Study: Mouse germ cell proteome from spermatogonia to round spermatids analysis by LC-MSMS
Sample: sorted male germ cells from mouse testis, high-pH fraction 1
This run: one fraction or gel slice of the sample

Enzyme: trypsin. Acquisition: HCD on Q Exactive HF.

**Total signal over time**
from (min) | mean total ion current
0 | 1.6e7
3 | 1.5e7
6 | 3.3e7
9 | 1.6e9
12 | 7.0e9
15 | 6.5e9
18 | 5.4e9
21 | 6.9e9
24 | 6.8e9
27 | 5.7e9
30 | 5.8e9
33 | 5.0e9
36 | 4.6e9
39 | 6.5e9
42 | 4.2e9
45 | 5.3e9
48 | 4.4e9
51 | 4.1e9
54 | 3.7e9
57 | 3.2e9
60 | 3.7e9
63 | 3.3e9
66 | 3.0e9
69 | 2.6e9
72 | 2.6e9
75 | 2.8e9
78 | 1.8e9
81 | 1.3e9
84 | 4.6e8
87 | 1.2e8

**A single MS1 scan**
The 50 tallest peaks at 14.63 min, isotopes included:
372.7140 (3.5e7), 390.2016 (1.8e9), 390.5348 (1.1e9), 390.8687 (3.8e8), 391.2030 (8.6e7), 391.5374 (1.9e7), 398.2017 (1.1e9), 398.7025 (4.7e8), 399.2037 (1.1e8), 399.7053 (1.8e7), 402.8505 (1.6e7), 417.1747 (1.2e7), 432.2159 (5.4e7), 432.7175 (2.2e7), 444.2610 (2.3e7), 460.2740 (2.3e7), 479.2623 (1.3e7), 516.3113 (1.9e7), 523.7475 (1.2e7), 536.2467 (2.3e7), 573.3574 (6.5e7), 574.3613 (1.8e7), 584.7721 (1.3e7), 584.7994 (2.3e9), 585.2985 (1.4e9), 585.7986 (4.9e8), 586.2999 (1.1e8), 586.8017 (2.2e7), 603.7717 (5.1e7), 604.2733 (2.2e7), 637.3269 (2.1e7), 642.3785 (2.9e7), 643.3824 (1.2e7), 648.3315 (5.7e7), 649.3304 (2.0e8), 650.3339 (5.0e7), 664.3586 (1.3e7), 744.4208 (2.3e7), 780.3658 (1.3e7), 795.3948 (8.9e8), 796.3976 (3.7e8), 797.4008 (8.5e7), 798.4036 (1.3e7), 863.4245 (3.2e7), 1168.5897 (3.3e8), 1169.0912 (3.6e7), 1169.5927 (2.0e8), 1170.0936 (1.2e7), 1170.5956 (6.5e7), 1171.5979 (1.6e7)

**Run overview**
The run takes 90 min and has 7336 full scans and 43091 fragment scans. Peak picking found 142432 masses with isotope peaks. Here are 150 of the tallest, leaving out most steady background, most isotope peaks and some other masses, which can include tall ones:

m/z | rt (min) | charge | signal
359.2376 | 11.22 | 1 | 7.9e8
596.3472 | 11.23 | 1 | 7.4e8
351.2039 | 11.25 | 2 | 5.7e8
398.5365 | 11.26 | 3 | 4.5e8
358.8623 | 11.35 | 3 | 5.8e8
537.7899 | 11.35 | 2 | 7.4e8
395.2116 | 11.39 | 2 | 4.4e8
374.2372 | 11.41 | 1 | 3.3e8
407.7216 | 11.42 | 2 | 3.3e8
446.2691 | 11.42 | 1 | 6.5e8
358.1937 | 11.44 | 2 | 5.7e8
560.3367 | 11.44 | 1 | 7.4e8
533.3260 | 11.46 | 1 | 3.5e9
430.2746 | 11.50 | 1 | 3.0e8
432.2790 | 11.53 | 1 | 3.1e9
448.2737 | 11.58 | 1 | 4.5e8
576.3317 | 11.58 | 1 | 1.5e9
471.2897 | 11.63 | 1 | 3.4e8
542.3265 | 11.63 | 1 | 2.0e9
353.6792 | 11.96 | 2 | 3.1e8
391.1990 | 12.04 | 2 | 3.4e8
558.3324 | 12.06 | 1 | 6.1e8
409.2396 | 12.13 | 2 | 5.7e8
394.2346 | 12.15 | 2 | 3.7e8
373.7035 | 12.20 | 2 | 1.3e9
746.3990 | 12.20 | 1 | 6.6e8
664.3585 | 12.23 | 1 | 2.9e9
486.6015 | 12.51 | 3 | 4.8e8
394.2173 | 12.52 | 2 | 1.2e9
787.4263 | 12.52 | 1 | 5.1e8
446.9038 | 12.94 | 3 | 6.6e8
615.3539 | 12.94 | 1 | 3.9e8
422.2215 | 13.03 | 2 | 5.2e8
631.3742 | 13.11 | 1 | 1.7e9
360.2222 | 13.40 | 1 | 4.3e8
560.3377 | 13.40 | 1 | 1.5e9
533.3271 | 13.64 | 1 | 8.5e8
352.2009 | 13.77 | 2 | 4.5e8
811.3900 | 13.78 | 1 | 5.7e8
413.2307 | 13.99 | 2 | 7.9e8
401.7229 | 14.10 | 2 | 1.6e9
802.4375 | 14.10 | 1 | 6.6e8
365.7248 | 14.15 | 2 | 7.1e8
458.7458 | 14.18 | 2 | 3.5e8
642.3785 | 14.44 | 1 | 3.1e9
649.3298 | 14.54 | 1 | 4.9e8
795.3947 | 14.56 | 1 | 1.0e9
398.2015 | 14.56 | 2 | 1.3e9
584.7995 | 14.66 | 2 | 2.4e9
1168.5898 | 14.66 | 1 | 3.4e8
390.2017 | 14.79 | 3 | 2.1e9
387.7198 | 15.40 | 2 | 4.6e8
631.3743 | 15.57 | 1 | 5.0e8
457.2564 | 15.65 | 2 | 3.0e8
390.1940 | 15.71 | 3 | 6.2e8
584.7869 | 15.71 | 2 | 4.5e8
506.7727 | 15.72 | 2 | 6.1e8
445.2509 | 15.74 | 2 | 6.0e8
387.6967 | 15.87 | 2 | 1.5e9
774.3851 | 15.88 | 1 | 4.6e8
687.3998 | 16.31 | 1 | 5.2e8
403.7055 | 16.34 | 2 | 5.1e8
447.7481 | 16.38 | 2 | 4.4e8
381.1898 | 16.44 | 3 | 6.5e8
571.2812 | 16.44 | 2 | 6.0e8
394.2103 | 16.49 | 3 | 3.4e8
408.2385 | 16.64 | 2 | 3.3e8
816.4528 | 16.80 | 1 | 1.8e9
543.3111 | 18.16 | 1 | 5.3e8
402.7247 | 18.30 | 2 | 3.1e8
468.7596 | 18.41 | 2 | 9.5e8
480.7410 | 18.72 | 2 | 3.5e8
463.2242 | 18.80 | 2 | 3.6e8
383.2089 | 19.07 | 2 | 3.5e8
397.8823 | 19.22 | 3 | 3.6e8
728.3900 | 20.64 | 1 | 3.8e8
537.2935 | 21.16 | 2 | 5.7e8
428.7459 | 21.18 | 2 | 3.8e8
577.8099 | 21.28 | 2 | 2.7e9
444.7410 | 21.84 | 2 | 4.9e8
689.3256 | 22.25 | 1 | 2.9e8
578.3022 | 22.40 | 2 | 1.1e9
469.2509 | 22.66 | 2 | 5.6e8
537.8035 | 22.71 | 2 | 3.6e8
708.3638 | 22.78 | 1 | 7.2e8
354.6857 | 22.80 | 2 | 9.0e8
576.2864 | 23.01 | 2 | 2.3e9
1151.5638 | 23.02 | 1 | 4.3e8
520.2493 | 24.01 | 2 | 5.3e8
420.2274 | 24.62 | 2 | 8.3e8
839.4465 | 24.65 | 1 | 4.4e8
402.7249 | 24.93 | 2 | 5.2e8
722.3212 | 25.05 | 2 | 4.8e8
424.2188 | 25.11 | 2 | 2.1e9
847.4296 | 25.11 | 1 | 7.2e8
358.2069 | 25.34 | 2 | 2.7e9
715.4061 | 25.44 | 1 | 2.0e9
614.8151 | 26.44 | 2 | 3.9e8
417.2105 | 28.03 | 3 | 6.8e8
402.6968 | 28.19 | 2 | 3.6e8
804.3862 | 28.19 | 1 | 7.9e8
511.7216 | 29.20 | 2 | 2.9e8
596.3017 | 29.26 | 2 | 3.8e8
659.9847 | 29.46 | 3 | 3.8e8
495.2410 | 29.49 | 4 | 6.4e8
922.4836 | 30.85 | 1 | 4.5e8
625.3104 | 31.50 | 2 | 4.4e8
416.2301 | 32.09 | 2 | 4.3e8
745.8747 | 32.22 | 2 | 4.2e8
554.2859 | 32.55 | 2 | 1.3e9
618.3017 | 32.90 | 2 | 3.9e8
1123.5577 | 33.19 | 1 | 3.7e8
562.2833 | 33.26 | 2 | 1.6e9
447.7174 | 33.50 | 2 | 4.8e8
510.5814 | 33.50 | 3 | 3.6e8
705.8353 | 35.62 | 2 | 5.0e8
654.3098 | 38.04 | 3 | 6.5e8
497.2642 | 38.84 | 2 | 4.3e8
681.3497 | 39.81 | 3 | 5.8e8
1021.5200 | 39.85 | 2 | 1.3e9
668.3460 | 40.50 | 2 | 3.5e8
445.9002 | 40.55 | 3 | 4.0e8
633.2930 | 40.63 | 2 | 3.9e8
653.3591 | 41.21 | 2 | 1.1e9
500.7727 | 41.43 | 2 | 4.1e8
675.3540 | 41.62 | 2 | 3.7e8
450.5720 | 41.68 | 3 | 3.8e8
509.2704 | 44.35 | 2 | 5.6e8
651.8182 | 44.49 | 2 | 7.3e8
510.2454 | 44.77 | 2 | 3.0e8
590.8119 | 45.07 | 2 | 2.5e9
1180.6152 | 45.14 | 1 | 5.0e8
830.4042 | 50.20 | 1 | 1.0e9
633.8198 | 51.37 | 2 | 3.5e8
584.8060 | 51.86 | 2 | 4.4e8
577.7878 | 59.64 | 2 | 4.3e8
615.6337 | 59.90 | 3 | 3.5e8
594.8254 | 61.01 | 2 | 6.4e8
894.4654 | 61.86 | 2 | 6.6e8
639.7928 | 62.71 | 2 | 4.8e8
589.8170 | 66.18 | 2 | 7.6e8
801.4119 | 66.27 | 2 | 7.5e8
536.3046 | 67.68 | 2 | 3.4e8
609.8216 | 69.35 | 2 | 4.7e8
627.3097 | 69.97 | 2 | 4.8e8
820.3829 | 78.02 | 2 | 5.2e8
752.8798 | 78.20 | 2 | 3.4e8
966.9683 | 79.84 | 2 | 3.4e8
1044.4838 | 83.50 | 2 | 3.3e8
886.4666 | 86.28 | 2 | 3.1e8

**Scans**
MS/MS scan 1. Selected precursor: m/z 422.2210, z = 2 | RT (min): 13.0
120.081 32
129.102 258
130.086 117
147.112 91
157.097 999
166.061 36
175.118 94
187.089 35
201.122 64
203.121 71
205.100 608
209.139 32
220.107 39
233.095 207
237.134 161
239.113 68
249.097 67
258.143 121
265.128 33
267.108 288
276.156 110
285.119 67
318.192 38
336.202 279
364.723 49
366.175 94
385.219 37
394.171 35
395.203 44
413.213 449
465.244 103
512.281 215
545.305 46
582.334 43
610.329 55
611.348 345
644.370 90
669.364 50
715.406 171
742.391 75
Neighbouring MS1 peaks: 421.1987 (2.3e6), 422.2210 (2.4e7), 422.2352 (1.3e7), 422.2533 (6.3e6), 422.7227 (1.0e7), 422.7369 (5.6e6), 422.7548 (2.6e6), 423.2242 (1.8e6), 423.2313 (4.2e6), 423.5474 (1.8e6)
Peak annotations: 147.11 y1 +K | 276.16 y2 +E | 413.21 y3 +H | 512.28 y4 +V | 611.35 y5 +V | 742.39 y6 +M | 233.10 b2 +TM | 129.10 y1-H2O | 130.09 y1-NH3 | 258.14 y2-H2O | 395.20 y3-H2O | 205.10 a2 | 209.14 internal VH-CO | 237.13 internal VH | 239.11 internal HE-CO | 249.10 internal HE-H2O | 267.11 internal HE | 336.20 internal VVH | 366.18 internal VHE | 465.24 internal VVHE
First choice: TMVVHEK - confident
Source protein: Superoxide dismutase [Cu-Zn] (Sod1, P08228)

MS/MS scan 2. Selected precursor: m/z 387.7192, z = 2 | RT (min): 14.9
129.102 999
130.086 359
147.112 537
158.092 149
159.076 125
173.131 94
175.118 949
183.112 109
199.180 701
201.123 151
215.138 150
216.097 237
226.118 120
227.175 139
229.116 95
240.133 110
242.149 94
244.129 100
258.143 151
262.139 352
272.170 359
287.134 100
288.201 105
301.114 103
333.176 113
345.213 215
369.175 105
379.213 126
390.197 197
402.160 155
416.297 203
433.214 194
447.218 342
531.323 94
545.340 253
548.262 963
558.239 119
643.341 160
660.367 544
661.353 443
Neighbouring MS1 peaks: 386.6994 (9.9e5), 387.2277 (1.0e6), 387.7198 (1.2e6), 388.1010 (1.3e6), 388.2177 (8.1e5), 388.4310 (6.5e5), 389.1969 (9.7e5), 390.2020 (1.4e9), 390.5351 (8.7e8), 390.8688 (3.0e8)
Peak annotations: 147.11 y1 +K | 262.14 y2 +D | 333.18 y3 +A | 390.20 y4 +G | 447.22 y5 +G | 548.26 y6 +T | 661.35 y7 +L | 227.18 b2 +IL | 129.10 y1-H2O | 130.09 y1-NH3 | 244.13 y2-H2O | 643.34 y7-H2O | 199.18 a2 | 159.08 internal TG | 215.14 internal LT | 216.10 internal TGG | 287.13 internal TGGA | 301.11 internal GGAD
First choice: ILTGGADK - confident
Source protein: Pre-mRNA-processing factor 19 (Prpf19, Q99KP6)

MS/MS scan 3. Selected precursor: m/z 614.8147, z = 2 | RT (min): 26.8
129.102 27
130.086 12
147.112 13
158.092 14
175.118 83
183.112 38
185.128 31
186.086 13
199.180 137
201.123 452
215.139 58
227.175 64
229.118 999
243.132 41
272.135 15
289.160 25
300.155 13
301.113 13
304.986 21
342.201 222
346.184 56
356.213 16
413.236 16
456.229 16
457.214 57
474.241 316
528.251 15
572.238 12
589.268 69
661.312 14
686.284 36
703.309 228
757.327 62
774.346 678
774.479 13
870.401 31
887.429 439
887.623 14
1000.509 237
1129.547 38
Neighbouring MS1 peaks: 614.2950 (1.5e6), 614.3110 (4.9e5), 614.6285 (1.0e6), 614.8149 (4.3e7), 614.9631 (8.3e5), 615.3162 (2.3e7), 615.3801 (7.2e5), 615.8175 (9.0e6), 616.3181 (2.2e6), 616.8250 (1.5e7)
Peak annotations: 175.12 y1 +R | 289.16 y2 +N | 346.18 y3 +G | 474.24 y4 +Q | 589.27 y5 +D | 703.31 y6 +N | 774.35 y7 +A | 887.43 y8 +I | 1000.51 y9 +I | 1129.55 y10 +E | 229.12 b2 +VE | 342.20 b3 +I | 158.09 y1-NH3 | 272.14 y2-NH3 | 456.23 y4-H2O | 457.21 y4-NH3 | 572.24 y5-NH3 | 686.28 y6-NH3 | 870.40 y8-NH3 | 201.12 a2 | 185.13 internal IA | 186.09 internal AN | 199.18 internal II-CO | 215.14 internal EI-CO | 227.18 internal II | 243.13 internal EI | 301.11 internal AND
First choice: VEIIANDQGNR - confident
Source protein: Heat shock cognate 71 kDa protein (Hspa8, P63017) (or a close relative)

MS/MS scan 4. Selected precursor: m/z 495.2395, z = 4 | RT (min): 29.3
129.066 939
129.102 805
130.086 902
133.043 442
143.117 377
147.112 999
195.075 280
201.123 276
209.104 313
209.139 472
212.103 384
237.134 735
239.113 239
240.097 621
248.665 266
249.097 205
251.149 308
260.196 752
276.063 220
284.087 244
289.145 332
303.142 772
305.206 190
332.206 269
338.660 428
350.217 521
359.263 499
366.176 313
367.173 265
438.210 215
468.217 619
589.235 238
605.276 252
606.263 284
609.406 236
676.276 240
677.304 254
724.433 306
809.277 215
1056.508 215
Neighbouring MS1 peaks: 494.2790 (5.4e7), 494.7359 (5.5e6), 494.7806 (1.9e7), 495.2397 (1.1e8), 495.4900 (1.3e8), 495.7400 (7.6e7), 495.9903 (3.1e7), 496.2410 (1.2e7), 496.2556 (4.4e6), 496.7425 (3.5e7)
Peak annotations: 147.11 y1 +K | 260.20 y2 +L | 359.26 y3 +V | 248.67 y4++ +H | 609.41 y5 +I | 305.21 y5++ | 724.43 y6 +D | 1056.51 y9 +GDC(cam) | 129.10 y1-H2O | 130.09 y1-NH3 | 239.11 b2-H2O | 240.10 b2-NH3 | 468.22 b4-H2O | 605.28 b5-H2O | 606.26 b5-NH3 | 303.14 b5-H2O++ | 677.30 b6-NH3 | 338.66 b6-H2O++ | 209.10 internal HA | 209.14 internal HV-CO | 237.13 internal HV | 251.15 internal IH | 276.06 internal DC(cam) | 350.22 internal IHV | 366.18 internal DIH | 367.17 internal TQH | 438.21 internal TQHA | 133.04 imm C(cam)
First choice: QQTQHAVEGDC(cam)DIHVLK - fairly confident
Source protein: Alpha-2-HS-glycoprotein (AHSG, P12763, Bos taurus), a common contaminant

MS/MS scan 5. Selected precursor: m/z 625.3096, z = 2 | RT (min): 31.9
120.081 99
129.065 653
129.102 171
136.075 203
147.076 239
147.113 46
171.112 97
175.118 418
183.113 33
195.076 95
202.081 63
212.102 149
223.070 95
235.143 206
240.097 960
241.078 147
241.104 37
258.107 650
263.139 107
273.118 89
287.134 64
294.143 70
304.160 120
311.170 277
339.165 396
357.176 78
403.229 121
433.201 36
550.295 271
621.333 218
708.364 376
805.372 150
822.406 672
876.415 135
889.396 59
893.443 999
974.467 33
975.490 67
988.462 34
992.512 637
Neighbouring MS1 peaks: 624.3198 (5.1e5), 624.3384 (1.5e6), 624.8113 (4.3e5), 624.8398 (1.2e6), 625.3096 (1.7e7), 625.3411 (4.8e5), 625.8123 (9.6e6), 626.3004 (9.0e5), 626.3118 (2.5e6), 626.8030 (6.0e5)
Peak annotations: 175.12 y1 +R | 304.16 y2 +E | 403.23 y3 +V | 550.30 y4 +F | 621.33 y5 +A | 311.17 y5++ | 708.36 y6 +S | 822.41 y7 +N | 893.44 y8 +A | 992.51 y9 +V | 258.11 b2 +EQ | 357.18 b3 +V | 287.13 y2-NH3 | 876.42 y8-NH3 | 975.49 y9-NH3 | 240.10 b2-H2O | 241.08 b2-NH3 | 339.17 b3-H2O | 171.11 internal VA | 202.08 internal NS | 273.12 internal ANS | 120.08 imm F
First choice: EQVANSAFVER - confident
Source protein: Heat shock protein HSP 90-beta (Hsp90ab1, P11499)

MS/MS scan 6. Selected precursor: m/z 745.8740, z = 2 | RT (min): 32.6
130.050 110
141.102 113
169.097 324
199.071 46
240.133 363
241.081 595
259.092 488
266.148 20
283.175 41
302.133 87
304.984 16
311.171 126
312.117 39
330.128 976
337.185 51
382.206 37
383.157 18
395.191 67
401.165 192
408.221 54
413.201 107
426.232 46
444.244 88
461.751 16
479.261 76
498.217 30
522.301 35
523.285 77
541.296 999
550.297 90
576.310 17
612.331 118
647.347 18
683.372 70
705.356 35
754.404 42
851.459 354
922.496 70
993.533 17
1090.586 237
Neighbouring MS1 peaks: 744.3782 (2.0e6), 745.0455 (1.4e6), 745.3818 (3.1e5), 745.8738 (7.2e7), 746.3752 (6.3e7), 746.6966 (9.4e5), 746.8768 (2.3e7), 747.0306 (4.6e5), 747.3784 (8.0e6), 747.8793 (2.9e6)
Peak annotations: 444.24 y4 | 541.30 y5 +P | 612.33 y6 +A | 683.37 y7 +A | 754.40 y8 +A | 851.46 y9 +P | 426.23 y9++ | 922.50 y10 +A | 461.75 y10++ | 993.53 y11 +A | 1090.59 y12 +P | 130.05 b1 +(ac)-S | 259.09 b2 +E | 330.13 b3 +A | 401.17 b4 +A | 498.22 b5 +P | 523.29 y5-H2O | 241.08 b2-H2O | 312.12 b3-H2O | 383.16 b4-H2O | 302.13 a3 | 141.10 internal AP-CO | 169.10 internal AP | 240.13 internal AAP | 266.15 internal APP | 311.17 internal AAPA | 337.19 internal PAAP | 395.19 internal PPAE | 408.22 internal PAAPA | 479.26 internal PAAPAA
First choice: (ac)-SEAAPAAPAAAPPAEK - confident
Source protein: Histone H1.2 (H1-2, P15864)

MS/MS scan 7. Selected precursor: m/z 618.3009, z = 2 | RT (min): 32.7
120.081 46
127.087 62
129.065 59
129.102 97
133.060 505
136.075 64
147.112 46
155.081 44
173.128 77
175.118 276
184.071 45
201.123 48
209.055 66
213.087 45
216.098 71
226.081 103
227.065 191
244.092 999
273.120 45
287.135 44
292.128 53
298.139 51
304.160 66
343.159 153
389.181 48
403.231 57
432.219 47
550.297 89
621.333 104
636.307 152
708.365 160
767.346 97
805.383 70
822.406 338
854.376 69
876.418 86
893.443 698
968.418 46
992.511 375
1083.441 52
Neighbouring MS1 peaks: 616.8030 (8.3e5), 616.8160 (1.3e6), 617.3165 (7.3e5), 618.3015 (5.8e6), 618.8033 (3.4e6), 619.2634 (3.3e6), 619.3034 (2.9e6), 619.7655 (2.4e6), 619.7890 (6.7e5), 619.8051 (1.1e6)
Peak annotations: 175.12 y1 +R | 304.16 y2 +E | 403.23 y3 +V | 550.30 y4 +F | 621.33 y5 +A | 708.37 y6 +S | 822.41 y7 +N | 893.44 y8 +A | 992.51 y9 +V | 244.09 b2 +DQ | 343.16 b3 +V | 287.14 y2-NH3 | 805.38 y7-NH3 | 876.42 y8-NH3 | 226.08 b2-H2O | 227.07 b2-NH3 | 216.10 a2 | 273.12 internal ANS | 120.08 imm F
First choice: DQVANSAFVER - confident
Source protein: Heat shock protein HSP 90-alpha (Hsp90aa1, P07901)
Likely interfering peptide: GPDNSMGFGAER/2 at m/z 619.26, with 155.08 b2 | 432.22 y4 | 636.31 y6 | 767.35 y7 | 854.38 y8 | 968.42 y9 | 1083.44 y10

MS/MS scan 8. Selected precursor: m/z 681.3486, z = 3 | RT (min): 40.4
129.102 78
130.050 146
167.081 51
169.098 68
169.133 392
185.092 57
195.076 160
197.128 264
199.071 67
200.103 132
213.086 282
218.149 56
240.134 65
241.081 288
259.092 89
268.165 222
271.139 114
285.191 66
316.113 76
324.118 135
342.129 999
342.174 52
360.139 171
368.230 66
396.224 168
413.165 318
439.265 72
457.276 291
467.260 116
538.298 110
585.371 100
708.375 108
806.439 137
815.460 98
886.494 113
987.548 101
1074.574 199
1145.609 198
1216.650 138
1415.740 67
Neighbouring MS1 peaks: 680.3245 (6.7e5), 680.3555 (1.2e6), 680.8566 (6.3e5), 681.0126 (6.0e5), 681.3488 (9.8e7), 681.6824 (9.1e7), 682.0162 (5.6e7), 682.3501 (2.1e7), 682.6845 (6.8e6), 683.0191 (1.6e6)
Peak annotations: 218.15 y2 +AK | 457.28 y5 +PAA | 585.37 y6 +K | 815.46 y8 +TE | 886.49 y9 +A | 987.55 y10 +T | 1074.57 y11 +S | 1145.61 y12 +A | 1216.65 y13 +A | 1415.74 y15 +AQ | 708.38 y15++ | 806.44 y17++ +PV | 130.05 b1 +(ac)-S | 259.09 b2 +E | 360.14 b3 +T | 129.10 y1-H2O | 241.08 b2-H2O | 342.13 b3-H2O | 413.17 b4-H2O | 169.10 internal AP | 169.13 internal PV-CO | 197.13 internal PV | 200.10 internal AQ | 240.13 internal PAA | 268.17 internal APV | 271.14 internal AQA | 342.17 internal AQAA | 368.23 internal KPAA | 396.22 internal PVAQ | 467.26 internal PVAQA | 538.30 internal PVAQAA
First choice: (ac)-SETAPVAQAASTATEKPAAAK - confident
Source protein: Histone H1.1 (H1-1, P43275)

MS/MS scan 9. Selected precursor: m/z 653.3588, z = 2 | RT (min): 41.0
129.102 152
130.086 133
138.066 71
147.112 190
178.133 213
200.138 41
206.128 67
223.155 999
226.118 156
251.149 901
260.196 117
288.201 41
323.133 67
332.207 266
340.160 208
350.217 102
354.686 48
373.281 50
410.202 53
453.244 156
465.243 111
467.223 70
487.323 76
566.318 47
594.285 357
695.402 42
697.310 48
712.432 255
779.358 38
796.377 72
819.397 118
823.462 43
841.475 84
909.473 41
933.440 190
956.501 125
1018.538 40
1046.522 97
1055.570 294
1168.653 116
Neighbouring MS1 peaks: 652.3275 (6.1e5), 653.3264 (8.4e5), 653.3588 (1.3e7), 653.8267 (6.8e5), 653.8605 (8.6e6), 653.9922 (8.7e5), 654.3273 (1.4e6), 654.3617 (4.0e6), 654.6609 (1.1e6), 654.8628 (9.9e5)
Peak annotations: 147.11 y1 +K | 260.20 y2 +I | 373.28 y3 +L | 487.32 y4 +N | 712.43 y6 +PQ | 841.48 y7 +E | 956.50 y8 +D | 1055.57 y9 +V | 1168.65 y10 +L | 251.15 b2 +HL | 350.22 b3 +V | 465.24 b4 +D | 594.29 b5 +E | 819.40 b7 +PQ | 410.20 b7++ | 933.44 b8 +N | 467.22 b8++ | 1046.52 b9 +L | 129.10 y1-H2O | 130.09 y1-NH3 | 695.40 y6-NH3 | 823.46 y7-H2O | 332.21 b3-H2O | 223.16 a2 | 226.12 internal PQ | 340.16 internal PQN | 453.24 internal PQNL
First choice: HLVDEPQNLIK - confident
Source protein: Albumin (ALB, P02769, Bos taurus), a common contaminant

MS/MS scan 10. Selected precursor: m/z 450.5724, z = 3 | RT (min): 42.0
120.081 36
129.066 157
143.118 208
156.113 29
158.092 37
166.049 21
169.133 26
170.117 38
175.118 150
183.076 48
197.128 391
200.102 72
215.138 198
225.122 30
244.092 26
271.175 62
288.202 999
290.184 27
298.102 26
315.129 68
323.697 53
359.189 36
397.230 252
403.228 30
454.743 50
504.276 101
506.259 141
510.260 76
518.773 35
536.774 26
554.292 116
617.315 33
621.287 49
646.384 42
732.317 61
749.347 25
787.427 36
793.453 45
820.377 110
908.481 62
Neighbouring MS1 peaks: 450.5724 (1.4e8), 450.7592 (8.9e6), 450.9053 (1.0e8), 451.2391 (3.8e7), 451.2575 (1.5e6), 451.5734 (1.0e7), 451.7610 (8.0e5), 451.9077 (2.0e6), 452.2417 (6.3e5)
Peak annotations: 175.12 y1 +R | 288.20 y2 +L | 403.23 y3 +D | 504.28 y4 +T | 646.38 y5 +K(me) | 323.70 y5++ | 793.45 y6 +F | 397.23 y6++ | 908.48 y7 +D | 454.74 y7++ | 518.77 y8++ +Q | 554.29 y9++ +A | 158.09 y1-NH3 | 271.18 y2-NH3 | 510.26 y8-NH3++ | 225.12 b2-H2O | 215.14 a2 | 200.10 internal AQ | 244.09 internal QD | 290.18 internal FK(me) | 315.13 internal AQD | 359.19 internal K(me)TD | 506.26 internal DFK(me)T | 120.08 imm F
First choice: EIAQDFK(me)TDLR - fairly confident
Source protein: Histone H3.3 (H3-3a, P84244) (or a close relative)

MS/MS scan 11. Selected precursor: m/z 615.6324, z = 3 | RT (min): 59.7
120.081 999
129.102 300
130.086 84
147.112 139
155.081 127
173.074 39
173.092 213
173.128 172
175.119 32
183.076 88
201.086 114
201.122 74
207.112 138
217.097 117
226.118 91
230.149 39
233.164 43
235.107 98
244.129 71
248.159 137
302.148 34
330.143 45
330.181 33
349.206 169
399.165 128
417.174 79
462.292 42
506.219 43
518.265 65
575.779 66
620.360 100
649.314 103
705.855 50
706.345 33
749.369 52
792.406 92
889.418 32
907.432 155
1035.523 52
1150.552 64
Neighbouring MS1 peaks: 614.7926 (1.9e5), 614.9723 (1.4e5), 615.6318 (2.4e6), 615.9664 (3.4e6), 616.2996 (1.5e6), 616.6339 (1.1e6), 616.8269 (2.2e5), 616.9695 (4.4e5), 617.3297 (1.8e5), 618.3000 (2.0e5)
Peak annotations: 147.11 y1 +K | 248.16 y2 +T | 349.21 y3 +T | 462.29 y4 +I | 620.36 y6 +GT | 792.41 y8 +GD | 907.43 y9 +D | 1035.52 y10 +K | 518.27 y10++ | 1150.55 y11 +D | 575.78 y11++ | 649.31 y12++ +F | 705.86 y13++ +L | 749.37 y14++ +S | 201.09 b2 +EA | 129.10 y1-H2O | 130.09 y1-NH3 | 230.15 y2-H2O | 889.42 y9-H2O | 183.08 b2-H2O | 330.14 b3-H2O | 417.17 b4-H2O | 173.09 a2 | 173.13 internal SL-CO | 201.12 internal SL | 207.11 internal FS-CO | 217.10 internal FS-H2O | 235.11 internal FS | 244.13 internal DK | 506.22 internal FDKD | 120.08 imm F
First choice: EAFSLFDKDGDGTITTK - confident
Source protein: Calmodulin-1 (Calm1, P0DP26)

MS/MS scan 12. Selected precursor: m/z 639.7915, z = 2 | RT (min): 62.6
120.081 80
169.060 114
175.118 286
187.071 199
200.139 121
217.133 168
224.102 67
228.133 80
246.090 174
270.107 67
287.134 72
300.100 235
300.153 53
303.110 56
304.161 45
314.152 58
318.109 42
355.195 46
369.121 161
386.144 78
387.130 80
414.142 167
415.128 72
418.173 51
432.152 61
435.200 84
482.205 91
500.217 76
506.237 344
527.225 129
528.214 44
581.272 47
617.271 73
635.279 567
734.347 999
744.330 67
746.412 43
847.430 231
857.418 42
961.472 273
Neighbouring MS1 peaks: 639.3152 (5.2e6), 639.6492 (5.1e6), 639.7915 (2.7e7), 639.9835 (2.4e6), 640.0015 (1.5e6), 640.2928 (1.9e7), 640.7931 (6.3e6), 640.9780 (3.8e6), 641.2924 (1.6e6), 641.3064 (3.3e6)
Peak annotations: 175.12 y1 +R | 304.16 y2 +E | 435.20 y3 +M | 506.24 y4 +A | 635.28 y5 +E | 734.35 y6 +V | 847.43 y7 +I | 961.47 y8 +N | 187.07 b2 +EG | 318.11 b3 +M | 432.15 b4 +N | 287.13 y2-NH3 | 418.17 y3-NH3 | 617.27 y5-H2O | 169.06 b2-H2O | 300.10 b3-H2O | 414.14 b4-H2O | 415.13 b4-NH3 | 527.23 b5-H2O | 528.21 b5-NH3 | 200.14 internal NI-CO | 228.13 internal NI | 246.09 internal MN | 300.15 internal VEA | 303.11 internal GMN
First choice: EGMNIVEAMER - confident
Source protein: Peptidyl-prolyl cis-trans isomerase A (Ppia, P17742)

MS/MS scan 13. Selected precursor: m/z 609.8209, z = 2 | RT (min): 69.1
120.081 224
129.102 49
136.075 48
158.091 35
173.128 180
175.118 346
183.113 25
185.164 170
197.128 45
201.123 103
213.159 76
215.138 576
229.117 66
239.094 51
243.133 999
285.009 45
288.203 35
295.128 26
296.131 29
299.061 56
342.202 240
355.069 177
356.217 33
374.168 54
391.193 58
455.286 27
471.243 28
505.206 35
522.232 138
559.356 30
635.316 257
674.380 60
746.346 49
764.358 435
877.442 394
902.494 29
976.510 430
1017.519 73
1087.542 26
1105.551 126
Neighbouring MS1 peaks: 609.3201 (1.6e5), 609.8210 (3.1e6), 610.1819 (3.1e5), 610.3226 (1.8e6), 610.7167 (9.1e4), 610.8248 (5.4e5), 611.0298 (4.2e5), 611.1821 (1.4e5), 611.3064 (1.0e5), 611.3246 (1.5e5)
Peak annotations: 175.12 y1 +R | 391.19 y3 +TD | 522.23 y4 +M | 635.32 y5 +I | 764.36 y6 +E | 877.44 y7 +I | 976.51 y8 +V | 1105.55 y9 +E | 243.13 b2 +IE | 342.20 b3 +V | 455.29 b4 +I | 158.09 y1-NH3 | 374.17 y3-NH3 | 505.21 y4-NH3 | 746.35 y6-H2O | 1087.54 y9-H2O | 215.14 a2 | 185.16 internal VI-CO | 201.12 internal EV-CO | 213.16 internal VI | 229.12 internal EV | 356.22 internal IEI | 471.24 internal EVIE
First choice: IEVIEIMTDR - confident
Source protein: Heterogeneous nuclear ribonucleoprotein A1 (Hnrnpa1, P49312)

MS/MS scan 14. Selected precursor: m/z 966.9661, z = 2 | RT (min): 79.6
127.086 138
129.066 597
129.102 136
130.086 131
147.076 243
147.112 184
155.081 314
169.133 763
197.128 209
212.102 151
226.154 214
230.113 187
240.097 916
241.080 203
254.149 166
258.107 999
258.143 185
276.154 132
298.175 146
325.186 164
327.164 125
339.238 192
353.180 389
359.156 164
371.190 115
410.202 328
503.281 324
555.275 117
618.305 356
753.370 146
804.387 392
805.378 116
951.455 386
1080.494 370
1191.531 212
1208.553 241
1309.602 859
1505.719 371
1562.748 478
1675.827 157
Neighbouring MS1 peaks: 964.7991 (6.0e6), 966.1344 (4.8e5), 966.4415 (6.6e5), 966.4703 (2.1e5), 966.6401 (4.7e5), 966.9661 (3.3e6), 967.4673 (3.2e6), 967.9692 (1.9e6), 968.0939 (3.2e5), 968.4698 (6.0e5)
Peak annotations: 147.11 y1 +K | 276.15 y2 +E | 503.28 y4 +NL | 618.31 y5 +D | 804.39 y6 +W | 951.46 y7 +F | 1080.49 y8 +E | 1208.55 y9 +Q | 1309.60 y10 +T | 1505.72 y12 +PV | 753.37 y12++ | 1562.75 y13 +G | 1675.83 y14 +L | 258.11 b2 +EQ | 371.19 b3 +L | 129.10 y1-H2O | 130.09 y1-NH3 | 258.14 y2-H2O | 1191.53 y9-NH3 | 240.10 b2-H2O | 241.08 b2-NH3 | 353.18 b3-H2O | 410.20 b4-H2O | 230.11 a2 | 127.09 internal GP-CO | 155.08 internal GP | 169.13 internal PV-CO | 197.13 internal PV | 254.15 internal GPV | 298.18 internal PVT | 359.16 internal TQE | 555.28 internal PVTQE
First choice: EQLGPVTQEFWDNLEK - confident
Source protein: Apolipoprotein A-I (APOA1, P15497, Bos taurus), a common contaminant

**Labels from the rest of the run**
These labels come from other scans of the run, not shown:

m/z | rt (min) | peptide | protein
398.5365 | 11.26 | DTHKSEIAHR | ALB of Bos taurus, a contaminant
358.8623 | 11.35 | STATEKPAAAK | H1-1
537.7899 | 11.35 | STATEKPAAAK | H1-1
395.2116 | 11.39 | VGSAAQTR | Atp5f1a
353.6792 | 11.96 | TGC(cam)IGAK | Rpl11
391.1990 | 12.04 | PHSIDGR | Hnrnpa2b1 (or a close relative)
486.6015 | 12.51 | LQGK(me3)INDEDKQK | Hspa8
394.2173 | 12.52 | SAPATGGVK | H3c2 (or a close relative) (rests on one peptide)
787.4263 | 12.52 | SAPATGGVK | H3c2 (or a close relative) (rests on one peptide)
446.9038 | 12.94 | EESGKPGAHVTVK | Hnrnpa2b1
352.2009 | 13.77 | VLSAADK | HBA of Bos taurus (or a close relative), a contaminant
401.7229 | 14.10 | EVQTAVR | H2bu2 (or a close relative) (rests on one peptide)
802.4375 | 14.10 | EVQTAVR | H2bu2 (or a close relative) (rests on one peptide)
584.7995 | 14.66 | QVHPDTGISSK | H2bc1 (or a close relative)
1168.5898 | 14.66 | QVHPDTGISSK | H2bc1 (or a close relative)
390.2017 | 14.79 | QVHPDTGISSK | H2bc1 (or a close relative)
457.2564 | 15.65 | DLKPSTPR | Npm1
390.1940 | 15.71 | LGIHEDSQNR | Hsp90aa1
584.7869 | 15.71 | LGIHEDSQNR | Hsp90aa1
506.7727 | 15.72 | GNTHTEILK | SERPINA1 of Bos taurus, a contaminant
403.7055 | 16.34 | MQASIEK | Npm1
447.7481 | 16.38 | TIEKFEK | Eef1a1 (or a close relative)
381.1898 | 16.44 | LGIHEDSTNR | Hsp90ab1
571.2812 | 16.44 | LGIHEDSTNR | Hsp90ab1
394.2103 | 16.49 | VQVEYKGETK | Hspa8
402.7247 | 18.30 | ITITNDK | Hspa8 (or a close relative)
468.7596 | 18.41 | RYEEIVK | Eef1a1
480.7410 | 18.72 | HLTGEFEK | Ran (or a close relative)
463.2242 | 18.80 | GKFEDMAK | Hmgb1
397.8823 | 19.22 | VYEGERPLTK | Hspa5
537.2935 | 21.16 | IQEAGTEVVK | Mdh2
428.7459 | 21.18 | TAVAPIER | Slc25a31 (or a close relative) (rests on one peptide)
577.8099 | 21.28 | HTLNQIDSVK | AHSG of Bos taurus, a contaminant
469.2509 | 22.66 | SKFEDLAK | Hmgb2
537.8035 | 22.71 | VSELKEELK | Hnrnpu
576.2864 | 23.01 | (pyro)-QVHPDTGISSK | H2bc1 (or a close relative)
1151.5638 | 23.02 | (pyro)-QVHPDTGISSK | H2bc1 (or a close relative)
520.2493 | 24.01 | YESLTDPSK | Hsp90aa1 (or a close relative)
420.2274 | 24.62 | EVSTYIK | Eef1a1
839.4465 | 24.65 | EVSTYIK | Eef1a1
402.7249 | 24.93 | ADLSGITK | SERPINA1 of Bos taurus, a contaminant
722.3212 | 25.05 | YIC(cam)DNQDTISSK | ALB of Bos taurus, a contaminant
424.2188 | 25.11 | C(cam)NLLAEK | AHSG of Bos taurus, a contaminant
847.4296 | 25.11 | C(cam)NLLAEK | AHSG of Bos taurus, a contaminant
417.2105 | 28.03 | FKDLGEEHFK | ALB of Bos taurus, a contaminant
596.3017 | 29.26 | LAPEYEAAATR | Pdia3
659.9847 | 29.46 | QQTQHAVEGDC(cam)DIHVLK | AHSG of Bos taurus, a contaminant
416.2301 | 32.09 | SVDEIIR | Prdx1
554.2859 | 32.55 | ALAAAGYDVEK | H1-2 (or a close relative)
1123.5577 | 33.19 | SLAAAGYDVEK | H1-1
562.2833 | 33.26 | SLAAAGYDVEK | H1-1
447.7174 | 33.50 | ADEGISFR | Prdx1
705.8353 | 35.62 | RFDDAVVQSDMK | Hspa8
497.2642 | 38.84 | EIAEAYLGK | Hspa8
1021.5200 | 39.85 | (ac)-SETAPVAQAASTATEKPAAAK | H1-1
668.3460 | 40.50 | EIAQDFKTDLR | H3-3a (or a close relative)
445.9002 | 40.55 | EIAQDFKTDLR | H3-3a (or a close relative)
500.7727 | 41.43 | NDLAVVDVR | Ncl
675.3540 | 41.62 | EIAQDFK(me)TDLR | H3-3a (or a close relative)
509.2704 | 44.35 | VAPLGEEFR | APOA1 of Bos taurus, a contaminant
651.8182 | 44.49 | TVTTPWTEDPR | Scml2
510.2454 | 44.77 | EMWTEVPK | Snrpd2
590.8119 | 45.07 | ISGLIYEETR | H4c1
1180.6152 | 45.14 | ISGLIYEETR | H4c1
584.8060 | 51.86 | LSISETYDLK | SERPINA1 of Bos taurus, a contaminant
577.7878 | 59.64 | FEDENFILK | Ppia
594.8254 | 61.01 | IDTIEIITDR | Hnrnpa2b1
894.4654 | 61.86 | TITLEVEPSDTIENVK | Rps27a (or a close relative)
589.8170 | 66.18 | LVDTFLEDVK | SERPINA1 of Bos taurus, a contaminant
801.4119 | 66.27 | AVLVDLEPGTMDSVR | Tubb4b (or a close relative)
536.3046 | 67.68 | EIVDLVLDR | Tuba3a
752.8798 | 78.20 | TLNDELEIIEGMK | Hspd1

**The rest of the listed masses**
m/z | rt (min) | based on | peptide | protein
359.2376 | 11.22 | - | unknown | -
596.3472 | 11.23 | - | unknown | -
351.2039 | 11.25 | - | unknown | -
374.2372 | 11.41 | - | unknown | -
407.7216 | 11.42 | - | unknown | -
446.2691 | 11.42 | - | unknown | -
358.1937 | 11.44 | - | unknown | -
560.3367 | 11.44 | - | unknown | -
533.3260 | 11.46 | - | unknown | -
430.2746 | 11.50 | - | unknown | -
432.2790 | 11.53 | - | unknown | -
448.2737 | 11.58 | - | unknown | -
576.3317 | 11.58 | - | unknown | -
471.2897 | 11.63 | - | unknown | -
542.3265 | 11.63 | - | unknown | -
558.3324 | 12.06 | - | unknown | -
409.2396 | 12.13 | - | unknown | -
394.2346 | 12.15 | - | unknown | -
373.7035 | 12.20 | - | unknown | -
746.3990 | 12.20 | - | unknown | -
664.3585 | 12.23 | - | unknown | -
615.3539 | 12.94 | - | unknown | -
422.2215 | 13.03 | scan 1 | TMVVHEK | Sod1
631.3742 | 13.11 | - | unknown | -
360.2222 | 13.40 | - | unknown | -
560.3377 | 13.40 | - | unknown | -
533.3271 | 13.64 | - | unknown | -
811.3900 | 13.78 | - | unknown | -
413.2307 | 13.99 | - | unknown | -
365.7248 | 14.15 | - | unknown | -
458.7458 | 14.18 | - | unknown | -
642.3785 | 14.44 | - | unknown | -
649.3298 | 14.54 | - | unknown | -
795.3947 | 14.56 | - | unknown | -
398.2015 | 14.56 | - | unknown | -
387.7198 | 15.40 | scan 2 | ILTGGADK | Prpf19
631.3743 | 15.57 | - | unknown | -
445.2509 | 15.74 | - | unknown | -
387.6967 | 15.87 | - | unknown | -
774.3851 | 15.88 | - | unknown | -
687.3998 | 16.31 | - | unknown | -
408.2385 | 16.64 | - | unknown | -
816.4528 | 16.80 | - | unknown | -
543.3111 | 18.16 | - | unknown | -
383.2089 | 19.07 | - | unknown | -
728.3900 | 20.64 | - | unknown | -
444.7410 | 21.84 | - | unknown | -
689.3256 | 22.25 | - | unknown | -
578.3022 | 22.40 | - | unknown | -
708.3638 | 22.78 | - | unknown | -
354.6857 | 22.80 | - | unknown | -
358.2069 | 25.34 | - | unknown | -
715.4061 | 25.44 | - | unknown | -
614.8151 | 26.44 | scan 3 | VEIIANDQGNR | Hspa8 (or a close relative)
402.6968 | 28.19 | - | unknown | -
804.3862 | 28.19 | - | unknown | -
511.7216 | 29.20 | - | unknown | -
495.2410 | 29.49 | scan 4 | QQTQHAVEGDC(cam)DIHVLK | AHSG of Bos taurus, a contaminant
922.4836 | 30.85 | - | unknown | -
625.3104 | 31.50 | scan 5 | EQVANSAFVER | Hsp90ab1
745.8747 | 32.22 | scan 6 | (ac)-SEAAPAAPAAAPPAEK | H1-2
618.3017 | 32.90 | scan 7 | DQVANSAFVER | Hsp90aa1
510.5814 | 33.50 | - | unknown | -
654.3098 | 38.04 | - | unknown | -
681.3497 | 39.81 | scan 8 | (ac)-SETAPVAQAASTATEKPAAAK | H1-1
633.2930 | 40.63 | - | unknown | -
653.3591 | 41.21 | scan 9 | HLVDEPQNLIK | ALB of Bos taurus, a contaminant
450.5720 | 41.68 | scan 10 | EIAQDFK(me)TDLR | H3-3a (or a close relative)
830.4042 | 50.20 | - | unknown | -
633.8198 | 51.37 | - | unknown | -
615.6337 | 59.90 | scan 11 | EAFSLFDKDGDGTITTK | Calm1
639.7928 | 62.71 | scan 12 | EGMNIVEAMER | Ppia
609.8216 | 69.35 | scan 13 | IEVIEIMTDR | Hnrnpa1
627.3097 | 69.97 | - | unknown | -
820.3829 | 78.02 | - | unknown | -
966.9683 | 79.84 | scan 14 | EQLGPVTQEFWDNLEK | APOA1 of Bos taurus, a contaminant
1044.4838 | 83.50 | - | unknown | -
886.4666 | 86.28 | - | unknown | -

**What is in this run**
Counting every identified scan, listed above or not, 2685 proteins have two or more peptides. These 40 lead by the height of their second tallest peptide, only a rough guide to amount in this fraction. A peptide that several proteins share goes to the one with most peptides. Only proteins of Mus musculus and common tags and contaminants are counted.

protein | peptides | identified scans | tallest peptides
Histone H2B type 1-A (H2bc1, P70696) (or a close relative) | 6 | 193 | 3.4e9 2.4e9 1.7e7
Alpha-2-HS-glycoprotein (AHSG, P12763, Bos taurus), a common contaminant | 20 | 101 | 2.7e9 2.1e9 6.4e8
Histone H1.1 (H1-1, P43275) | 13 | 119 | 1.6e9 1.3e9 5.8e8
Histone H1.2 (H1-2, P15864) | 11 | 56 | 1.3e9 1.2e9 4.2e8
Albumin (ALB, P02769, Bos taurus), a common contaminant | 36 | 128 | 1.2e9 1.1e9 6.8e8
Elongation factor 1-alpha 1 (Eef1a1, P10126) | 8 | 23 | 9.5e8 8.3e8 4.4e8
Ubiquitin-ribosomal protein eS31 fusion protein (Rps27a, P62983) | 8 | 31 | 6.7e8 6.6e8 4.1e7
Heterogeneous nuclear ribonucleoproteins A2/B1 (Hnrnpa2b1, O88569) | 11 | 40 | 6.6e8 6.4e8 3.4e8
Alpha-1-antiproteinase (SERPINA1, P34955, Bos taurus), a common contaminant | 9 | 20 | 7.6e8 6.1e8 5.2e8
Heat shock protein HSP 90-alpha (Hsp90aa1, P07901) | 18 | 89 | 6.2e8 5.9e8 5.3e8
Heat shock cognate 71 kDa protein (Hspa8, P63017) | 17 | 48 | 5.9e8 5.0e8 4.8e8
Heat shock protein HSP 90-beta (Hsp90ab1, P11499) | 18 | 39 | 6.5e8 4.4e8 2.6e8
Peptidyl-prolyl cis-trans isomerase A (Ppia, P17742) | 7 | 35 | 4.8e8 4.3e8 2.8e8
Peroxiredoxin-1 (Prdx1, P35700) | 6 | 13 | 4.8e8 4.3e8 1.9e8
Endoplasmic reticulum chaperone BiP (Hspa5, P20029) | 17 | 46 | 3.7e8 3.6e8 2.9e8
Calmodulin-1 (Calm1, P0DP26) | 8 | 30 | 4.1e8 3.5e8 2.7e8
Tubulin alpha-3 chain (Tuba3a, P05214) | 9 | 44 | 1.2e9 3.4e8 2.6e8
Apolipoprotein A-I (APOA1, P15497, Bos taurus), a common contaminant | 14 | 33 | 5.6e8 3.4e8 2.1e8
Nucleophosmin (Npm1, Q61937) | 7 | 16 | 5.1e8 3.0e8 1.7e8
Nucleolin (Ncl, P09405) | 15 | 35 | 4.1e8 2.9e8 2.5e8
Scm polycomb group protein like 2 (Scml2, B1AVB2) | 10 | 13 | 7.3e8 2.9e8 7.8e7
Heterogeneous nuclear ribonucleoprotein U (Hnrnpu, Q8VEK3) | 14 | 22 | 3.6e8 2.7e8 1.8e8
GTP-binding nuclear protein Ran (Ran, P62827) | 5 | 14 | 3.5e8 2.7e8 1.3e8
Proliferating cell nuclear antigen (Pcna, P17918) | 6 | 15 | 2.9e8 2.6e8 2.0e8
Superoxide dismutase [Cu-Zn] (Sod1, P08228) | 2 | 7 | 5.2e8 2.6e8
Hemoglobin subunit alpha (Hba, P01942) | 2 | 3 | 2.9e8 2.5e8
Tubulin beta-4B chain (Tubb4b, P68372) | 15 | 44 | 7.5e8 2.4e8 1.3e8
Actin, cytoplasmic 2 (Actg1, P63260) | 11 | 24 | 4.9e8 2.4e8 1.4e8
ATP synthase F(1) complex subunit alpha, mitochondrial (Atp5f1a, Q03265) | 12 | 36 | 4.4e8 2.3e8 2.2e8
Protein disulfide-isomerase A3 (Pdia3, P27773) | 18 | 36 | 3.8e8 2.1e8 1.8e8
High mobility group protein B2 (Hmgb2, P30681) | 12 | 21 | 5.6e8 2.1e8 7.4e7
14-3-3 protein zeta/delta (Ywhaz, P63101) | 9 | 19 | 2.7e8 2.1e8 1.6e8
Protein disulfide-isomerase (P4hb, P09103) | 8 | 18 | 2.6e8 2.1e8 1.8e8
Heterogeneous nuclear ribonucleoprotein A1 (Hnrnpa1, P49312) | 7 | 20 | 4.7e8 2.0e8 2.0e8
60 kDa heat shock protein, mitochondrial (Hspd1, P63038) | 10 | 18 | 3.4e8 1.8e8 8.9e7
ATP synthase F(1) complex catalytic subunit beta, mitochondrial (Atp5f1b, P56480) | 5 | 17 | 2.1e8 1.8e8 1.6e6
Endoplasmin (Hsp90b1, P08113) | 11 | 29 | 2.1e8 1.7e8 1.4e8
Heterogeneous nuclear ribonucleoprotein H (Hnrnph1, O35737) | 10 | 29 | 1.8e8 1.7e8 7.2e7
Calcyclin-binding protein (Cacybp, Q9CXW3) | 7 | 15 | 2.1e8 1.7e8 1.0e8
Pre-mRNA-processing factor 19 (Prpf19, Q99KP6) | 7 | 11 | 4.6e8 1.7e8 1.0e8